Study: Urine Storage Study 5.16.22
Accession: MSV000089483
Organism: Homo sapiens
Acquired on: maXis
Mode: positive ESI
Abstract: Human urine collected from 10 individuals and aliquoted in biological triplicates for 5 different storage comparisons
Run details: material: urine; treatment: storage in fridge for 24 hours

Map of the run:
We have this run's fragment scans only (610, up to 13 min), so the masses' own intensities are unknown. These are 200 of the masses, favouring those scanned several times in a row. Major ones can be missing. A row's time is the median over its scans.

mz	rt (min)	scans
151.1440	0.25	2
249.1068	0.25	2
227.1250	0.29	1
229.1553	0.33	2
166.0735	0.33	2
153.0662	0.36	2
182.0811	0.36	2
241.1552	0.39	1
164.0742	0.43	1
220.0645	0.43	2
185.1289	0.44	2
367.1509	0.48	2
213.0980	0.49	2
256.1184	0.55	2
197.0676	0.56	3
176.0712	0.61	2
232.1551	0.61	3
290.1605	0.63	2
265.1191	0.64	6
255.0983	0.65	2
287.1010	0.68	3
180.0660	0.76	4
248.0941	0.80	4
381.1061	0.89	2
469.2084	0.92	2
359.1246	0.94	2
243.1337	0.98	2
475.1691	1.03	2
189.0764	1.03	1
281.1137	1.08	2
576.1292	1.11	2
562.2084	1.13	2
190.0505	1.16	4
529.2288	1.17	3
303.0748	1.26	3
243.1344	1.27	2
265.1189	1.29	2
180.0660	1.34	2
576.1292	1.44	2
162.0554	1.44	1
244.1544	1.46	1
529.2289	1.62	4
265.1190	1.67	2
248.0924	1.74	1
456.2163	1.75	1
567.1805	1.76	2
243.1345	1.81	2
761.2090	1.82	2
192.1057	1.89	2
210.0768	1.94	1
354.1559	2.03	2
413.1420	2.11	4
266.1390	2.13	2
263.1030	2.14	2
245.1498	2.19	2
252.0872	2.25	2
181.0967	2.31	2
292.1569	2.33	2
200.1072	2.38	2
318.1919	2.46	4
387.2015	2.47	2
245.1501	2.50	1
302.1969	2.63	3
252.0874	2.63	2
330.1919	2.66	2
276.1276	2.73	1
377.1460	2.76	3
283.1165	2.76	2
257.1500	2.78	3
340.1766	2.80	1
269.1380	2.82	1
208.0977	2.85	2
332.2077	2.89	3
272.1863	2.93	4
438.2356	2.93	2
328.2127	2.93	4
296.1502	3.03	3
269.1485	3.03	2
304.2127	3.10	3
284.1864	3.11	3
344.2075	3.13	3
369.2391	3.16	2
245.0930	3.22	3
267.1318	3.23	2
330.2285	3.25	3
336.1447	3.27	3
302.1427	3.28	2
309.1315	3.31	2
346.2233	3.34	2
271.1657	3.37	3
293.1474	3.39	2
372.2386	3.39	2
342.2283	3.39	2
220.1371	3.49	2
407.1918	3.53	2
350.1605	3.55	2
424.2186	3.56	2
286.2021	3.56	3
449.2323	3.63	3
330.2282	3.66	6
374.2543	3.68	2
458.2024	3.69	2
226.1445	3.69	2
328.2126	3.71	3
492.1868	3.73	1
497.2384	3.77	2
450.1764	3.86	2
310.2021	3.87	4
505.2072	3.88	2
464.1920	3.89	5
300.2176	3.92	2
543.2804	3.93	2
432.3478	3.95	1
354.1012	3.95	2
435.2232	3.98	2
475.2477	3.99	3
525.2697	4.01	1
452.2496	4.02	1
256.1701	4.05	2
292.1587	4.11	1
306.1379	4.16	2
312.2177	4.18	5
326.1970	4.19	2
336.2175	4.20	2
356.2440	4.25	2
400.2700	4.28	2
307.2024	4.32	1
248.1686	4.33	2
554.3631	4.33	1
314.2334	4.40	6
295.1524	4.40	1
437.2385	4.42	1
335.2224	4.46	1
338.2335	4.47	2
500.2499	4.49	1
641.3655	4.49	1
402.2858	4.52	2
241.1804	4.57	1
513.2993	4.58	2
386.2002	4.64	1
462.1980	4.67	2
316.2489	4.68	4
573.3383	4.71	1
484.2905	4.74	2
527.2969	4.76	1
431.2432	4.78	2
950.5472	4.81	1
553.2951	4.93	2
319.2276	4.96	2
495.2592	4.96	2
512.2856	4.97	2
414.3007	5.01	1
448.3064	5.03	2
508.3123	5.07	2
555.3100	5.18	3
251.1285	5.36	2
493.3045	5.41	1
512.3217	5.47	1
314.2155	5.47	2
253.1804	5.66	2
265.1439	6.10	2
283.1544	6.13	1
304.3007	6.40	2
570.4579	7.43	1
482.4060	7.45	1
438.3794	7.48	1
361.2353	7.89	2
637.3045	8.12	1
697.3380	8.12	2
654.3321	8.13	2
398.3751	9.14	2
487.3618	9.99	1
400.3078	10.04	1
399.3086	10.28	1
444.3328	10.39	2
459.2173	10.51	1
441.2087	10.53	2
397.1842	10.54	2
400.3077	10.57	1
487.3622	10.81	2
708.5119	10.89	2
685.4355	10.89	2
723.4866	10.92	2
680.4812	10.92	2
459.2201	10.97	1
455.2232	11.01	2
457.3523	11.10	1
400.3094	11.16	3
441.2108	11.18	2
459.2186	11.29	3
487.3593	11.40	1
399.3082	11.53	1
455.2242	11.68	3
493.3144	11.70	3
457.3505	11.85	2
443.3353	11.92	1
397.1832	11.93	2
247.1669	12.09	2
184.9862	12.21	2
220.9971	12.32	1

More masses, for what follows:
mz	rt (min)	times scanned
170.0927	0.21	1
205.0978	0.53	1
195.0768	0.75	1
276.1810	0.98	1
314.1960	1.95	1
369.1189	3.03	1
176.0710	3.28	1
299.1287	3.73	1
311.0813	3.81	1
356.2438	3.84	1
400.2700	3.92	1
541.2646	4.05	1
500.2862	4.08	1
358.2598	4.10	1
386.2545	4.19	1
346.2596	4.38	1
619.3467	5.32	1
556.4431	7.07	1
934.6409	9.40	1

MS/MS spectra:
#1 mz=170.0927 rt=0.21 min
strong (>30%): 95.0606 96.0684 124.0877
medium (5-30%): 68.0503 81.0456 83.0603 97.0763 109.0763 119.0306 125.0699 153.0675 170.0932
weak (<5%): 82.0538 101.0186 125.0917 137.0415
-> Likely 3-methylhistidine, Cn1cncc1CC(N)C(=O)O (C7H11N3O2, [M+H]+). Likely class: Carboxylic acids and derivatives.
Assigned peaks: 170.0932 C7H12N3O2+ (precursor); 124.0877 C6H10N3+ (CH2O2 lost); 109.0763 C6H9N2+ (CH3NO2 lost); 97.0763 C5H9N2+ (C2H3NO2 lost); 95.0606 C5H7N2+ (C2H5NO2 lost); 83.0603 C4H7N2+ (C3H5NO2 lost); 81.0456 C4H5N2+ (C3H7NO2 lost); 68.0503 C4H6N+ (C3H6N2O2 lost)
Possible structures for C7H11N3O2 [M+H]+ (probability): 3-methylhistidine, Cn1cncc1CC(N)C(=O)O: 0.75; 1-Methyl-L-histidine, Cn1cnc(CC(N)C(=O)O)c1: 0.05; not listed: 0.20

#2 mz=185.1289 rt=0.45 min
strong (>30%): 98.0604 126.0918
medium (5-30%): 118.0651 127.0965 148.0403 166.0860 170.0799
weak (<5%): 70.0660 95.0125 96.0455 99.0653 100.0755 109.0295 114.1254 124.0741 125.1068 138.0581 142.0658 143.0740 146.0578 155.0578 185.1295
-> Likely N-[3-(2-oxopyrrolidin-1-yl)propyl]acetamide, CC(=O)NCCCN1CCCC1=O (C9H16N2O2, [M+H]+).
Assigned peaks: 185.1295 C9H17N2O2+ (precursor); 126.0918 C7H12NO+ (C2H5NO lost); 125.1068 C7H13N2+ (C2H4O2 lost); 118.0651 C8H8N+; 98.0604 C5H8NO+ (C4H9NO lost); 70.0660 C4H8N+ pyrrolinium (proline/pyrrolidine immonium)
Possible structures for C9H16N2O2 [M+H]+ (probability): N-[3-(2-oxopyrrolidin-1-yl)propyl]acetamide, CC(=O)NCCCN1CCCC1=O: 0.77; not listed: 0.23

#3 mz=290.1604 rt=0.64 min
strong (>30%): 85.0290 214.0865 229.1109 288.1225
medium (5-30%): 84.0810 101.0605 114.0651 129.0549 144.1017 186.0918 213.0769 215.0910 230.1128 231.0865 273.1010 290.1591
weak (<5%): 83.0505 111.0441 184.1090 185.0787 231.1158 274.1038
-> Level 3: CAR 6:1;O2 | C13H23NO6 | [M+H]+.
Assigned peaks: 290.1591 C13H24NO6+ (precursor); 231.0865 C10H15O6+ (C3H9N lost); 213.0769 C10H13O5+; 186.0918 C12H12NO+; 144.1017 C7H14NO2+ (C6H10O4 lost); 129.0549 C6H9O3+ (C7H15NO3 lost); 111.0441 C6H7O2+ (C7H17NO4 lost); 101.0605 C5H9O2+ (C8H15NO4 lost); 85.0290 C4H5O2+; 84.0810 C5H10N+

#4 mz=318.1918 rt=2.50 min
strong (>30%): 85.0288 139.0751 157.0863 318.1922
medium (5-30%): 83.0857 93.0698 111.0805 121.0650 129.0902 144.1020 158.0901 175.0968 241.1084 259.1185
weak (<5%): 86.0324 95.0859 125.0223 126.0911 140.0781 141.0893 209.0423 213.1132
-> Fragments are those of a acylcarnitine. Mass fits CAR 8:1;O2, C15H27NO6, as [M+H]+. The places of the oxygens and of any double bond are not determined.
Assigned peaks: 318.1922 C15H28NO6+ (precursor); 259.1185 C12H19O6+ (C3H9N lost); 241.1084 C12H17O5+; 175.0968 C8H15O4+ (C7H13NO2 lost); 157.0863 C8H13O3+ (C7H15NO3 lost); 144.1020 C7H14NO2+ (C8H14O4 lost); 139.0751 C8H11O2+ (C7H17NO4 lost); 121.0650 C8H9O+; 111.0805 C7H11O+; 95.0859 C7H11+; 93.0698 C7H9+; 85.0288 C4H5O2+; 83.0857 C6H11+

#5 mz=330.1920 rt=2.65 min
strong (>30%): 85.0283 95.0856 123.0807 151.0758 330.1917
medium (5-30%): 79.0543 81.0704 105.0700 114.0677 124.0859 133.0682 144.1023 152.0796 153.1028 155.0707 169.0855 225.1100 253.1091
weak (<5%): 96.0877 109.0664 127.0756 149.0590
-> Fragments are those of a acylcarnitine. Mass fits CAR 9:2;O2, C16H27NO6, as [M+H]+.
Assigned peaks: 330.1917 C16H28NO6+ (precursor); 169.0855 C9H13O3+ (C7H15NO3 lost); 155.0707 C8H11O3+ (C8H17NO3 lost); 151.0758 C9H11O2+ (C7H17NO4 lost); 144.1023 C7H14NO2+ (C9H14O4 lost); 127.0756 C7H11O2+; 123.0807 C8H11O+; 105.0700 C8H9+; 95.0856 C7H11+; 85.0283 C4H5O2+; 81.0704 C6H9+; 79.0543 C6H7+

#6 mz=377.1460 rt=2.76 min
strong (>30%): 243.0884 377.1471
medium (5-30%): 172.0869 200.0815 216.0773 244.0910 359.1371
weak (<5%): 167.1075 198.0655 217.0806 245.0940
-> [M+H]+ of Riboflavin (C17H20N4O6); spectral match. Cc1cc2c(cc1C)nc1c(=O)[nH]c(=O)nc-1n2CC(O)C(O)C(O)CO.
Assigned peaks: 377.1471 C17H21N4O6+ (precursor); 359.1371 C17H19N4O5+ (H2O lost); 243.0884 C12H11N4O2+ (C5H10O4 lost); 200.0815 C11H10N3O+ (C6H11NO5 lost); 172.0869 C10H10N3+

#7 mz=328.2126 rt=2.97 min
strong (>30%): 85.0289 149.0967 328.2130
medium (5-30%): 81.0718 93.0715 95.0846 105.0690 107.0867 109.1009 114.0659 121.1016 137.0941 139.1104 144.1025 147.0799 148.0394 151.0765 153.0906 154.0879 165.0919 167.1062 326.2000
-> Level 3: CAR 10:2;O | C17H29NO5 | [M+H]+.
Assigned peaks: 328.2130 C17H30NO5+ (precursor); 167.1062 C10H15O2+ (C7H15NO3 lost); 165.0919 C10H13O2+ (C7H17NO3 lost); 153.0906 C9H13O2+ (C8H17NO3 lost); 151.0765 C9H11O2+ (C8H19NO3 lost); 149.0967 C10H13O+ (C7H17NO4 lost); 148.0394 C8H6NO2+; 147.0799 C10H11O+; 144.1025 C7H14NO2+ (C10H16O3 lost); 121.1016 C9H13+; 109.1009 C8H13+; 107.0867 C8H11+; 85.0289 C4H5O2+

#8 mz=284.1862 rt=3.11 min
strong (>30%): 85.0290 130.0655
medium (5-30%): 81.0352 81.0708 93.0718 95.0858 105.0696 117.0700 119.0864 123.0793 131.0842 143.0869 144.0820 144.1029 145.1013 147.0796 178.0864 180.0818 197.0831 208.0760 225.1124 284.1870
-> Fragments are those of a acylcarnitine. Mass fits CAR 8:2, C15H25NO4, as [M+H]+. Double-bond position and branching are not determined.
Assigned peaks: 284.1870 C15H26NO4+ (precursor); 225.1124 C12H17O4+ (C3H9N lost); 145.1013 C11H13+; 144.1029 C7H14NO2+ (C8H12O2 lost); 144.0820 C10H10N+; 130.0655 C9H8N+; 119.0864 C9H11+ (C6H15NO4 lost); 117.0700 C9H9+; 105.0696 C8H9+ (C7H17NO4 lost); 95.0858 C7H11+ (C8H15NO4 lost); 85.0290 C4H5O2+ (C11H21NO2 lost); 81.0708 C6H9+

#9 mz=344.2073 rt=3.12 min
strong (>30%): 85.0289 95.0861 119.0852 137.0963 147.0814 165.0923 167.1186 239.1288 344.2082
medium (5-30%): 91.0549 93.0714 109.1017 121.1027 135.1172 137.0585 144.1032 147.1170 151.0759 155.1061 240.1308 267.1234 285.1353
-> Lipid: CAR 10:2;O2 (C17H29NO6, [M+H]+).
Assigned peaks: 344.2082 C17H30NO6+ (precursor); 267.1234 C14H19O5+; 239.1288 C13H19O4+ (C4H11NO2 lost); 165.0923 C10H13O2+ (C7H17NO4 lost); 155.1061 C9H15O2+ (C8H15NO4 lost); 151.0759 C9H11O2+ (C8H19NO4 lost); 147.1170 C11H15+ (C6H15NO6 lost); 147.0814 C10H11O+; 144.1032 C7H14NO2+; 137.0963 C9H13O+; 135.1172 C10H15+; 119.0852 C9H11+; 109.1017 C8H13+; 95.0861 C7H11+; 91.0549 C7H7+; 85.0289 C4H5O2+

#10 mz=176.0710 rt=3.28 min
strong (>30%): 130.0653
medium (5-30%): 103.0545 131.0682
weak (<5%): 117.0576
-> Likely Indole-3-acetic acid, O=C(O)Cc1c[nH]c2ccccc12 (C10H9NO2, [M+H]+). Likely class: Indoles and derivatives.
Assigned peaks: 130.0653 C9H8N+ indolylmethyl (quinolinium); 103.0545 C8H7+ (C2H3NO2 lost)
Possible structures for C10H9NO2 [M+H]+ (probability): Indole-3-acetic acid, O=C(O)Cc1c[nH]c2ccccc12: 0.71; not listed: 0.29

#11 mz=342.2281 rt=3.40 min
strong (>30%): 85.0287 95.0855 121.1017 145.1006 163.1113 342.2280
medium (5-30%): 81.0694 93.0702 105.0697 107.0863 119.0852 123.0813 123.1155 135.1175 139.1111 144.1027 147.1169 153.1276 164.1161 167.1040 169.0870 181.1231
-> CAR 11:2;O, C18H31NO5, [M+H]+; acylcarnitine by its class-specific fragments.
Assigned peaks: 342.2280 C18H32NO5+ (precursor); 181.1231 C11H17O2+ (C7H15NO3 lost); 169.0870 C9H13O3+ (C9H19NO2 lost); 163.1113 C11H15O+ (C7H17NO4 lost); 153.1276 C10H17O+ (C8H15NO4 lost); 147.1169 C11H15+ (C7H17NO5 lost); 145.1006 C11H13+; 144.1027 C7H14NO2+ (C11H18O3 lost); 139.1111 C9H15O+; 135.1175 C10H15+; 123.0813 C8H11O+; 121.1017 C9H13+; 119.0852 C9H11+; 107.0863 C8H11+; 105.0697 C8H9+; 95.0855 C7H11+; 93.0702 C7H9+; 85.0287 C4H5O2+; 81.0694 C6H9+

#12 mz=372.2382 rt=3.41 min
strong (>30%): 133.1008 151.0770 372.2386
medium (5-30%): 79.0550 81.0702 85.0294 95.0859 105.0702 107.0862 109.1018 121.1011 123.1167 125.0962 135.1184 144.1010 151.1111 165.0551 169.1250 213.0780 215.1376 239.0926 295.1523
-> acylcarnitine; CAR 12:2;O2; C19H33NO6; [M+H]+.
Assigned peaks: 372.2386 C19H34NO6+ (precursor); 165.0551 C9H9O3+; 151.1111 C10H15O+; 133.1008 C10H13+; 125.0962 C8H13O+; 123.1167 C9H15+; 121.1011 C9H13+; 109.1018 C8H13+; 107.0862 C8H11+; 105.0702 C8H9+; 95.0859 C7H11+; 85.0294 C4H5O2+; 81.0702 C6H9+; 79.0550 C6H7+

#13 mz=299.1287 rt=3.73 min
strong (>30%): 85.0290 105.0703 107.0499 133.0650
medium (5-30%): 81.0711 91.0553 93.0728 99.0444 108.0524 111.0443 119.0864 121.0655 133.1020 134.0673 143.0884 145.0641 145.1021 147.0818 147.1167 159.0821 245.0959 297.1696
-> Likely Enterolactone, O=C1OCC(Cc2cccc(O)c2)C1Cc1cccc(O)c1 or a close isomer (C18H18O4, [M+H]+).
Assigned peaks: 245.0959 C18H13O+ (3 H2O lost); 147.1167 C11H15+ (C7H4O4 lost); 145.1021 C11H13+ (C7H6O4 lost); 145.0641 C10H9O+ (C8H10O3 lost); 133.1020 C10H13+ (C8H6O4 lost); 133.0650 C9H9O+ (C9H10O3 lost); 121.0655 C8H9O+ (C10H10O3 lost); 119.0864 C9H11+ (C9H8O4 lost); 111.0443 C6H7O2+ (C12H12O2 lost); 107.0499 C7H7O+ (C11H12O3 lost); 105.0703 C8H9+ (C10H10O4 lost); 99.0444 C5H7O2+; 91.0553 C7H7+; 85.0290 C4H5O2+
Possible structures for C18H18O4 [M+H]+ (probability): Enterolactone, O=C1OCC(Cc2cccc(O)c2)C1Cc1cccc(O)c1: 0.14; not listed: 0.86

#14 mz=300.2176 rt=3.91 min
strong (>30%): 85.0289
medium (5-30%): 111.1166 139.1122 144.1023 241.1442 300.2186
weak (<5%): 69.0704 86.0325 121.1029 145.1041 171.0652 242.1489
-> Lipid: CAR 9:1 (C16H29NO4, [M+H]+). Double-bond position and branching are not determined.
Assigned peaks: 300.2186 C16H30NO4+ (precursor); 241.1442 C13H21O4+ (C3H9N lost); 171.0652 C8H11O4+ (C8H19N lost); 144.1023 C7H14NO2+ (C9H16O2 lost); 139.1122 C9H15O+ (C7H15NO3 lost); 111.1166 C8H15+ (C8H15NO4 lost); 85.0289 C4H5O2+

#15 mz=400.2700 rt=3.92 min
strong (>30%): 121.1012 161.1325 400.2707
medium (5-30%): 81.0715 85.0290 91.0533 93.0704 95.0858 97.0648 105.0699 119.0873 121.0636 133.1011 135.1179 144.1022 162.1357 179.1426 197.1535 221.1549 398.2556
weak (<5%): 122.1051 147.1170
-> Tentatively the lipid CAR 14:2;O2 (C21H37NO6, [M+H]+).
Assigned peaks: 400.2707 C21H38NO6+ (precursor); 221.1549 C14H21O2+ (C7H17NO4 lost); 197.1535 C12H21O2+; 179.1426 C12H19O+; 161.1325 C12H17+; 147.1170 C11H15+; 144.1022 C7H14NO2+; 135.1179 C10H15+; 133.1011 C10H13+; 121.1012 C9H13+; 105.0699 C8H9+; 97.0648 C6H9O+; 95.0858 C7H11+; 93.0704 C7H9+; 85.0290 C4H5O2+

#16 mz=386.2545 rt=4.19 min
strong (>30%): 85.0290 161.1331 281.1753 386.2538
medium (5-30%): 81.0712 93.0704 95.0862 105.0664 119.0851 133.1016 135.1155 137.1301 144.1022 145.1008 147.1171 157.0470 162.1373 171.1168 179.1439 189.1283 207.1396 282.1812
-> Fragments are those of a acylcarnitine. Mass fits CAR 13:2;O2, C20H35NO6, as [M+H]+. The places of the oxygens and of any double bond are not determined.
Assigned peaks: 386.2538 C20H36NO6+ (precursor); 281.1753 C16H25O4+ (C4H11NO2 lost); 189.1283 C13H17O+; 179.1439 C12H19O+; 171.1168 C13H15+; 161.1331 C12H17+; 147.1171 C11H15+; 145.1008 C11H13+; 144.1022 C7H14NO2+; 133.1016 C10H13+; 119.0851 C9H11+; 95.0862 C7H11+; 93.0704 C7H9+; 85.0290 C4H5O2+

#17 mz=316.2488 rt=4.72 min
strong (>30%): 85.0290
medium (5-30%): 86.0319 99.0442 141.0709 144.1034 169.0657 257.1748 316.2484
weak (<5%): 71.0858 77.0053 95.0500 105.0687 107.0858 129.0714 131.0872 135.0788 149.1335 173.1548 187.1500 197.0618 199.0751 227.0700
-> Lipid: CAR 10:0 (C17H33NO4, [M+H]+).
Assigned peaks: 316.2484 C17H34NO4+ (precursor); 257.1748 C14H25O4+ (C3H9N lost); 141.0709 C11H9+; 99.0442 C5H7O2+; 85.0290 C4H5O2+

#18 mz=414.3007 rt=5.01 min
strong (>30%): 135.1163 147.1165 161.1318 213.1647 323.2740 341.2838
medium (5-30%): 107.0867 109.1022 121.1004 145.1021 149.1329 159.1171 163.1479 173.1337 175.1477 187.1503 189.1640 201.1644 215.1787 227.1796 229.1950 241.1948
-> Tentatively glycodeoxycholic acid, CC(CCC(=O)NCC(=O)O)C1CCC2C3CCC4CC(O)CCC4(C)C3CC(O)C12C or a related isomer (C26H43NO5, [M+H-2H2O]+). Another ion of the same compound would help confirm this.
Assigned peaks: 341.2838 C24H37O+ (C2H3NO2 lost); 323.2740 C24H35+ (C2H5NO3 lost); 241.1948 C18H25+ (C8H15NO3 lost); 229.1950 C17H25+ (C9H15NO3 lost); 227.1796 C17H23+ (C9H17NO3 lost); 213.1647 C16H21+; 201.1644 C15H21+; 189.1640 C14H21+; 175.1477 C13H19+; 173.1337 C13H17+; 163.1479 C12H19+; 159.1171 C12H15+; 149.1329 C11H17+; 147.1165 C11H15+; 145.1021 C11H13+; 135.1163 C10H15+; 109.1022 C8H13+; 107.0867 C8H11+

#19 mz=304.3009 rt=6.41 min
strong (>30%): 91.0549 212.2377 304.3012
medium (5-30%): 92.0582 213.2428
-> [M]+ of C21H38N: Benzododecinium, CCCCCCCCCCCC[N+](C)(C)Cc1ccccc1, or an isomer much like it. Likely class: Benzene and substituted derivatives.
Assigned peaks: 304.3012 C21H38N+ (precursor); 212.2377 C14H30N+ (C7H8 lost); 91.0549 C7H7+

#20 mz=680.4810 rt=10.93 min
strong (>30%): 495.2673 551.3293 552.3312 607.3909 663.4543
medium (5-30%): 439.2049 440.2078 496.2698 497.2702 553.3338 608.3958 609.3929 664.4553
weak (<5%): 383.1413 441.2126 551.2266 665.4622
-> Likely Tris(2,4-di-tert-butylphenyl)phosphate, CC(C)(C)c1ccc(OP(=O)(Oc2ccc(C(C)(C)C)cc2C(C)(C)C)Oc2ccc(C(C)(C)C)cc2C(C)(C)C)c(C(C)(C)C)c1 (C42H63O4P, [M+NH4]+). Likely class: Organic phosphoric acids and derivatives.
Assigned peaks: 663.4543 C42H64O4P+ (NH3 lost); 607.3909 C38H56O4P+ (C4H11N lost); 551.3293 C34H48O4P+ (C8H19N lost); 495.2673 C30H40O4P+ (C12H27N lost); 439.2049 C26H32O4P+
Possible structures for C42H63O4P [M+NH4]+ (probability): Tris(2,4-di-tert-butylphenyl)phosphate, CC(C)(C)c1ccc(OP(=O)(Oc2ccc(C(C)(C)C)cc2C(C)(C)C)Oc2ccc(C(C)(C)C)cc2C(C)(C)C)c(C(C)(C)C)c1: 0.84; not listed: 0.16

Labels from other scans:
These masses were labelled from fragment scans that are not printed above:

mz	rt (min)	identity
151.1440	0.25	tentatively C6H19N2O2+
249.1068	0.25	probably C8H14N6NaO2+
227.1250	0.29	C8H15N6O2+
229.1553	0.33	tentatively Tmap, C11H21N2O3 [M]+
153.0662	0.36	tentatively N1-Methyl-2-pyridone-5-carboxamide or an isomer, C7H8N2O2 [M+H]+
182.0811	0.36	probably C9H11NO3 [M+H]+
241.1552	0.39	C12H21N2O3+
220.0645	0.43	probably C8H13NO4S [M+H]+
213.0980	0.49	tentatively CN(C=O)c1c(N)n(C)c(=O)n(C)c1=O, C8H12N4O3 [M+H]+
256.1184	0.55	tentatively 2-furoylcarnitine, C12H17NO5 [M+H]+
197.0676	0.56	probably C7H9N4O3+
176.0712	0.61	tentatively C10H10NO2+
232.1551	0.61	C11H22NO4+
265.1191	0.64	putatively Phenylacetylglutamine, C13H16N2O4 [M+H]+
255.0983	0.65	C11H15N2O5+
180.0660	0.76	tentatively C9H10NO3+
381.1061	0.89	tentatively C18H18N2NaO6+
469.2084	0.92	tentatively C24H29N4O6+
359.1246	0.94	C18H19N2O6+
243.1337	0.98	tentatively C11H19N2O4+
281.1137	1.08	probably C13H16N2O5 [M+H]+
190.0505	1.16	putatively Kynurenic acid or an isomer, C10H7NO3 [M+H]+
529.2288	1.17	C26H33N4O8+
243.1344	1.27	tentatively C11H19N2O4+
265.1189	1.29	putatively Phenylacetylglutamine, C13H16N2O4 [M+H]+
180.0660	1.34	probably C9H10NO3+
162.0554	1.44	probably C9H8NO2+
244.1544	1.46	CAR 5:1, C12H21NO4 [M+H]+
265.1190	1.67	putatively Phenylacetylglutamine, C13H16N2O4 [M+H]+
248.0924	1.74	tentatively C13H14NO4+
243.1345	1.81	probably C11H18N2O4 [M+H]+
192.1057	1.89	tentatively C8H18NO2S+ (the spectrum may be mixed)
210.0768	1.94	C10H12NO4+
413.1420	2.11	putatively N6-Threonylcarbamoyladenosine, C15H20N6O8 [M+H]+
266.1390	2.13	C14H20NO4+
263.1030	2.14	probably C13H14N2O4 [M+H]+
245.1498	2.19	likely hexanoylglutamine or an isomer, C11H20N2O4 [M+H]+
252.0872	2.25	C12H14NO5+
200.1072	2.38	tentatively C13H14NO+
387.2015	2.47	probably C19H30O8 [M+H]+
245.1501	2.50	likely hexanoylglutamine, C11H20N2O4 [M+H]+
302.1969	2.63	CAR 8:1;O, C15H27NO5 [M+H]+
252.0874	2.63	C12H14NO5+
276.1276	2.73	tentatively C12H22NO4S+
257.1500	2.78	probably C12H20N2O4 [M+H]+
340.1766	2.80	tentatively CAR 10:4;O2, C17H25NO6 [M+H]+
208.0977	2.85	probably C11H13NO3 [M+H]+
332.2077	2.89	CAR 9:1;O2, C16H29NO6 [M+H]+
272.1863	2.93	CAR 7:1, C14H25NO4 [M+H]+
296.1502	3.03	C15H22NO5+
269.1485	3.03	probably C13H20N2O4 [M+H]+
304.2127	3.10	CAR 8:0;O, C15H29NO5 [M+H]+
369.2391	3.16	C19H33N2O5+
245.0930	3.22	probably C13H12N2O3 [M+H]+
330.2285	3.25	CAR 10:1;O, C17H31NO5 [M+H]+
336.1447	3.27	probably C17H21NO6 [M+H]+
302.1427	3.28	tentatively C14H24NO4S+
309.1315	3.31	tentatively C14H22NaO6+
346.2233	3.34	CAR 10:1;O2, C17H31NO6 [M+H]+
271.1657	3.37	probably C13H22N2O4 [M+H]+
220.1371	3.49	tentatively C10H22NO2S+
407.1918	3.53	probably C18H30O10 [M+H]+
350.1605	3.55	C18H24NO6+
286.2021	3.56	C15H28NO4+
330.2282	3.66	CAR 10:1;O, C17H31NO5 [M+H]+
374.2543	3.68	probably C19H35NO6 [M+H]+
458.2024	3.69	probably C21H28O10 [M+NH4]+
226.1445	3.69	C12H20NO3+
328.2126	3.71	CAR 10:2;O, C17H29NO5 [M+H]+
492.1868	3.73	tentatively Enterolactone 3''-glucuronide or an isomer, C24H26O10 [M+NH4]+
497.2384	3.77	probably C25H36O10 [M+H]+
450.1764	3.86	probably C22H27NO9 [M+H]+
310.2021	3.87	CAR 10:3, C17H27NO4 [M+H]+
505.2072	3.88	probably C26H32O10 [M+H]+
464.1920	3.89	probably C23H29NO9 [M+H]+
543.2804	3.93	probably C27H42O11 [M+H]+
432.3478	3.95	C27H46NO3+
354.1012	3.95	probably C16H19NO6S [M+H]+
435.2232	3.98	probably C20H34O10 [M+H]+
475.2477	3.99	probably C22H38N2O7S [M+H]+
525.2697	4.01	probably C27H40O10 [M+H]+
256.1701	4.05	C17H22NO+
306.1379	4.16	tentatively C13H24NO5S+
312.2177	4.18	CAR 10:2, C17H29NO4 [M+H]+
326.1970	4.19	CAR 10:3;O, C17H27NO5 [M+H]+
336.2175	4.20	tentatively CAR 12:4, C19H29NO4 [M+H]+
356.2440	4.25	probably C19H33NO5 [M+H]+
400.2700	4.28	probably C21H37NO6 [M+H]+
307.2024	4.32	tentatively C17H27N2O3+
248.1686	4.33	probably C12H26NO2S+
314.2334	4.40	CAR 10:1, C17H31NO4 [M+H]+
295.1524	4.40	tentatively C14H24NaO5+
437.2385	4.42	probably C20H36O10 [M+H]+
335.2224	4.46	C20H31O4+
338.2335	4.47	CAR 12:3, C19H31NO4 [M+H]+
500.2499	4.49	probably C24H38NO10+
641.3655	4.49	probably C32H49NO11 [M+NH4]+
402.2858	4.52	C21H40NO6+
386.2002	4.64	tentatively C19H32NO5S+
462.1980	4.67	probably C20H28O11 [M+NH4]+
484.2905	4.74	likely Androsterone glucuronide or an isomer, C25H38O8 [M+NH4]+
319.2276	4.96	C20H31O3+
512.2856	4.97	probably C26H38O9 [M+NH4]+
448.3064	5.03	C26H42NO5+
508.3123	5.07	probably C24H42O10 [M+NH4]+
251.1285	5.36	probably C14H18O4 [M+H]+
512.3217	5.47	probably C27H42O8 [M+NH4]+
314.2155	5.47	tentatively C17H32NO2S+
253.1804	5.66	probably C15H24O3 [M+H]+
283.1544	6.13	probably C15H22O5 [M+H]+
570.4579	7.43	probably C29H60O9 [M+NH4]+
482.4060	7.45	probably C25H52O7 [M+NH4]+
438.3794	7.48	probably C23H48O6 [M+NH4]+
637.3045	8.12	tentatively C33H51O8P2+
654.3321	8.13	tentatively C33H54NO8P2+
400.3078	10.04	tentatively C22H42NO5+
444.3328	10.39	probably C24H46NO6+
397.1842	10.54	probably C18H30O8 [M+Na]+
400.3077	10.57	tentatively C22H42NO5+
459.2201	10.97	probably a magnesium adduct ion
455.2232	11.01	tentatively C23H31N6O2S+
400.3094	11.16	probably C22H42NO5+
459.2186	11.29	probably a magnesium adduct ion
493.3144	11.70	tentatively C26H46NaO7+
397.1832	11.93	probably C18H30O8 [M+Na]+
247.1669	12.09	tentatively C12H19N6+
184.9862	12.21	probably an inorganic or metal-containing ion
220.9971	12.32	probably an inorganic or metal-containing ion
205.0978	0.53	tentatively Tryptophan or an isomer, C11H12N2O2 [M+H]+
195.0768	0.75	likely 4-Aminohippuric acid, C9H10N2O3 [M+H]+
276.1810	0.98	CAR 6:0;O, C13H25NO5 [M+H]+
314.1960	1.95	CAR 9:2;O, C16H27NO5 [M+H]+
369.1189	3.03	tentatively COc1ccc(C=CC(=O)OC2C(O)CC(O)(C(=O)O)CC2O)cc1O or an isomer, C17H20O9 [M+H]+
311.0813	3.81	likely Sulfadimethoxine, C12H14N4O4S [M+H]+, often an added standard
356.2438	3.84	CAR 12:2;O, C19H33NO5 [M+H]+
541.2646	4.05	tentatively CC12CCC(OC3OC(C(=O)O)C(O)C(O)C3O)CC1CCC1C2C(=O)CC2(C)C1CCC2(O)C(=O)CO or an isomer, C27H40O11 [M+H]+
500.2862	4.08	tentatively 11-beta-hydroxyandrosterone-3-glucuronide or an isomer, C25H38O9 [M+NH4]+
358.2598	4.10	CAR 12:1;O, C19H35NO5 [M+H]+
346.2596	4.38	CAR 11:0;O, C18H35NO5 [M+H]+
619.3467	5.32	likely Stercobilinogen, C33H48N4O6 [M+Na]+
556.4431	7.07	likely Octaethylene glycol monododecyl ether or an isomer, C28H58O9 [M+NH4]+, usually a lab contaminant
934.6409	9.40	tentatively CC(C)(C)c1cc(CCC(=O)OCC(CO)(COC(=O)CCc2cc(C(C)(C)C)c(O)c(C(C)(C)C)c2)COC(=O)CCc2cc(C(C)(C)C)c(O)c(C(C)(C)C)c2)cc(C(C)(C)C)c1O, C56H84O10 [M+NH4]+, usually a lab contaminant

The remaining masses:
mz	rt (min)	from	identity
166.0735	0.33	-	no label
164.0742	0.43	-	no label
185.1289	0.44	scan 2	likely N-[3-(2-oxopyrrolidin-1-yl)propyl]acetamide, C9H16N2O2 [M+H]+
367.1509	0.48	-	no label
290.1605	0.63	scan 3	CAR 6:1;O2, C13H23NO6 [M+H]+
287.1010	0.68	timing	probably [M+Na]+ of the molecule that gives 265.1191 (putatively Phenylacetylglutamine)
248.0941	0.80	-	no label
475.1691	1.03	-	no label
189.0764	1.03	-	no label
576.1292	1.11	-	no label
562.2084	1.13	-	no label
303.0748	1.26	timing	probably [M+K]+ of the molecule that gives 265.1189 (putatively Phenylacetylglutamine)
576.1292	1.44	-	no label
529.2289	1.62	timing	probably [2M+H]+ of the molecule that gives 265.1190 (putatively Phenylacetylglutamine)
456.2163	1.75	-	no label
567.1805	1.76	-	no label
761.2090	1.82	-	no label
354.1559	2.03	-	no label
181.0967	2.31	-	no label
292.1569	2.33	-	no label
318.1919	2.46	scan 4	CAR 8:1;O2, C15H27NO6 [M+H]+
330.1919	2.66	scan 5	CAR 9:2;O2, C16H27NO6 [M+H]+
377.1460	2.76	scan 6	putatively Riboflavin, C17H20N4O6 [M+H]+
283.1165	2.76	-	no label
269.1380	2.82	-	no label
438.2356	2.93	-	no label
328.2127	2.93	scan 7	CAR 10:2;O, C17H29NO5 [M+H]+
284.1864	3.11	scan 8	CAR 8:2, C15H25NO4 [M+H]+
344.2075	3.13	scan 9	CAR 10:2;O2, C17H29NO6 [M+H]+
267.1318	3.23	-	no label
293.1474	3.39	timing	probably [M+Na]+ of the molecule that gives 271.1657 (C13H22N2O4)
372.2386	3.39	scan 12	CAR 12:2;O2, C19H33NO6 [M+H]+
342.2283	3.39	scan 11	CAR 11:2;O, C18H31NO5 [M+H]+
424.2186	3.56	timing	probably [M+NH4]+ of the molecule that gives 407.1918 (C18H30O10)
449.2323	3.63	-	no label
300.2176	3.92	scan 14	CAR 9:1, C16H29NO4 [M+H]+
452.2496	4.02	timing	probably [M+NH4]+ of the molecule that gives 435.2232 (C20H34O10)
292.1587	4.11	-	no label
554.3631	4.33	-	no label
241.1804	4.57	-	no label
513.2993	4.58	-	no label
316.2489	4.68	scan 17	CAR 10:0, C17H33NO4 [M+H]+
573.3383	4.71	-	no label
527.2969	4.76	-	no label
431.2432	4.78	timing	probably [M+H-2H2O]+ of the molecule that gives 484.2905 (likely Androsterone glucuronide or an isomer)
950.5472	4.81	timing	probably [2M+NH4]+ of the molecule that gives 484.2905 (likely Androsterone glucuronide or an isomer)
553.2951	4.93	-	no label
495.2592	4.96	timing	probably [M+H]+ of the molecule that gives 512.2856 (C26H38O9)
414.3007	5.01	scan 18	tentatively glycodeoxycholic acid or an isomer, C26H43NO5 [M+H-2H2O]+
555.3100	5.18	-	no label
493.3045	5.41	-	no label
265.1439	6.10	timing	probably [M+H-H2O]+ of the molecule that gives 283.1544 (C15H22O5)
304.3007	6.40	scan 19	Benzododecinium or an isomer, C21H38N [M]+, usually a lab contaminant
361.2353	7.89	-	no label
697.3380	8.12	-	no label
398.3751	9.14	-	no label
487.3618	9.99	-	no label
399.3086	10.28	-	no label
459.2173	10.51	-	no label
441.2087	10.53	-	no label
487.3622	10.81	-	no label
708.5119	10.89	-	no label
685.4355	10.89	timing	probably [M+Na]+ of the molecule that gives 680.4812 (likely Tris(2,4-di-tert-butylphenyl)phosphate), usually a lab contaminant
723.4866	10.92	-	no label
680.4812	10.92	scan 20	likely Tris(2,4-di-tert-butylphenyl)phosphate, C42H63O4P [M+NH4]+, usually a lab contaminant
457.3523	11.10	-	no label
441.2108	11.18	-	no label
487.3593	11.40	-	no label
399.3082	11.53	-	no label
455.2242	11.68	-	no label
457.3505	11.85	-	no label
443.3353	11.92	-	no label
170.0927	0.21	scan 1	likely 3-methylhistidine, C7H11N3O2 [M+H]+
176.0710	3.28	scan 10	likely Indole-3-acetic acid, C10H9NO2 [M+H]+
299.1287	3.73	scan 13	likely Enterolactone or an isomer, C18H18O4 [M+H]+
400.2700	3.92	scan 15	tentatively CAR 14:2;O2, C21H37NO6 [M+H]+
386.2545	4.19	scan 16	CAR 13:2;O2, C20H35NO6 [M+H]+

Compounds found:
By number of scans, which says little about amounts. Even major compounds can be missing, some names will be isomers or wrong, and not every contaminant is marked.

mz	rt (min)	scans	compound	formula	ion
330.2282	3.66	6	CAR 10:1;O	C17H31NO5	[M+H]+
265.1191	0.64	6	putatively Phenylacetylglutamine	C13H16N2O4	[M+H]+
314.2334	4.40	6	CAR 10:1	C17H31NO4	[M+H]+
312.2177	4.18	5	CAR 10:2	C17H29NO4	[M+H]+
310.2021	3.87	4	CAR 10:3	C17H27NO4	[M+H]+
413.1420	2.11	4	putatively N6-Threonylcarbamoyladenosine	C15H20N6O8	[M+H]+
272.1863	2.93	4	CAR 7:1	C14H25NO4	[M+H]+
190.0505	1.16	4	putatively Kynurenic acid or an isomer	C10H7NO3	[M+H]+
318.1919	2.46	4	CAR 8:1;O2	C15H27NO6	[M+H]+
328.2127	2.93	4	CAR 10:2;O	C17H29NO5	[M+H]+
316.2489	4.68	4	CAR 10:0	C17H33NO4	[M+H]+
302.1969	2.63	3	CAR 8:1;O	C15H27NO5	[M+H]+
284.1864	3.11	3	CAR 8:2	C15H25NO4	[M+H]+
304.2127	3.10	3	CAR 8:0;O	C15H29NO5	[M+H]+
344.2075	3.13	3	CAR 10:2;O2	C17H29NO6	[M+H]+
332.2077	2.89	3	CAR 9:1;O2	C16H29NO6	[M+H]+
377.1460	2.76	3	putatively Riboflavin	C17H20N4O6	[M+H]+
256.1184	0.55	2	tentatively 2-furoylcarnitine	C12H17NO5	[M+H]+
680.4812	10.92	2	likely Tris(2,4-di-tert-butylphenyl)phosphate, usually a lab contaminant	C42H63O4P	[M+NH4]+
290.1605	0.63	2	CAR 6:1;O2	C13H23NO6	[M+H]+
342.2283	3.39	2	CAR 11:2;O	C18H31NO5	[M+H]+
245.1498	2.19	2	likely hexanoylglutamine or an isomer	C11H20N2O4	[M+H]+
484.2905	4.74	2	likely Androsterone glucuronide or an isomer	C25H38O8	[M+NH4]+
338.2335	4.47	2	CAR 12:3	C19H31NO4	[M+H]+
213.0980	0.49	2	tentatively CN(C=O)c1c(N)n(C)c(=O)n(C)c1=O	C8H12N4O3	[M+H]+
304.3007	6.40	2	Benzododecinium or an isomer, usually a lab contaminant	C21H38N	[M]+
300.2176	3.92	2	CAR 9:1	C16H29NO4	[M+H]+
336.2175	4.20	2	tentatively CAR 12:4	C19H29NO4	[M+H]+
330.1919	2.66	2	CAR 9:2;O2	C16H27NO6	[M+H]+
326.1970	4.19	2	CAR 10:3;O	C17H27NO5	[M+H]+
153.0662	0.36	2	tentatively N1-Methyl-2-pyridone-5-carboxamide or an isomer	C7H8N2O2	[M+H]+
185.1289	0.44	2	likely N-[3-(2-oxopyrrolidin-1-yl)propyl]acetamide	C9H16N2O2	[M+H]+
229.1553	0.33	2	tentatively Tmap	C11H21N2O3	[M]+
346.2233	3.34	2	CAR 10:1;O2	C17H31NO6	[M+H]+
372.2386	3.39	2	CAR 12:2;O2	C19H33NO6	[M+H]+
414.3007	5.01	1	tentatively glycodeoxycholic acid or an isomer	C26H43NO5	[M+H-2H2O]+
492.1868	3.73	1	tentatively Enterolactone 3''-glucuronide or an isomer	C24H26O10	[M+NH4]+
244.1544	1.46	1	CAR 5:1	C12H21NO4	[M+H]+
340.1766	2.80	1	tentatively CAR 10:4;O2	C17H25NO6	[M+H]+
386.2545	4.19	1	CAR 13:2;O2	C20H35NO6	[M+H]+
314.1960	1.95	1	CAR 9:2;O	C16H27NO5	[M+H]+
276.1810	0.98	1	CAR 6:0;O	C13H25NO5	[M+H]+
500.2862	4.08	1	tentatively 11-beta-hydroxyandrosterone-3-glucuronide or an isomer	C25H38O9	[M+NH4]+
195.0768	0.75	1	likely 4-Aminohippuric acid	C9H10N2O3	[M+H]+
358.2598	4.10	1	CAR 12:1;O	C19H35NO5	[M+H]+
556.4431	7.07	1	likely Octaethylene glycol monododecyl ether or an isomer, usually a lab contaminant	C28H58O9	[M+NH4]+
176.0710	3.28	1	likely Indole-3-acetic acid	C10H9NO2	[M+H]+
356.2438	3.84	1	CAR 12:2;O	C19H33NO5	[M+H]+
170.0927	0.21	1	likely 3-methylhistidine	C7H11N3O2	[M+H]+
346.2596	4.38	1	CAR 11:0;O	C18H35NO5	[M+H]+
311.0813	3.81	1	likely Sulfadimethoxine, often an added standard	C12H14N4O4S	[M+H]+
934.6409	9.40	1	tentatively CC(C)(C)c1cc(CCC(=O)OCC(CO)(COC(=O)CCc2cc(C(C)(C)C)c(O)c(C(C)(C)C)c2)COC(=O)CCc2cc(C(C)(C)C)c(O)c(C(C)(C)C)c2)cc(C(C)(C)C)c1O, usually a lab contaminant	C56H84O10	[M+NH4]+
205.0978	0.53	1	tentatively Tryptophan or an isomer	C11H12N2O2	[M+H]+
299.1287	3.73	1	likely Enterolactone or an isomer	C18H18O4	[M+H]+
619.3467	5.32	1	likely Stercobilinogen	C33H48N4O6	[M+Na]+
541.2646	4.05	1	tentatively CC12CCC(OC3OC(C(=O)O)C(O)C(O)C3O)CC1CCC1C2C(=O)CC2(C)C1CCC2(O)C(=O)CO or an isomer	C27H40O11	[M+H]+
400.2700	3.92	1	tentatively CAR 14:2;O2	C21H37NO6	[M+H]+
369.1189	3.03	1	tentatively COc1ccc(C=CC(=O)OC2C(O)CC(O)(C(=O)O)CC2O)cc1O or an isomer	C17H20O9	[M+H]+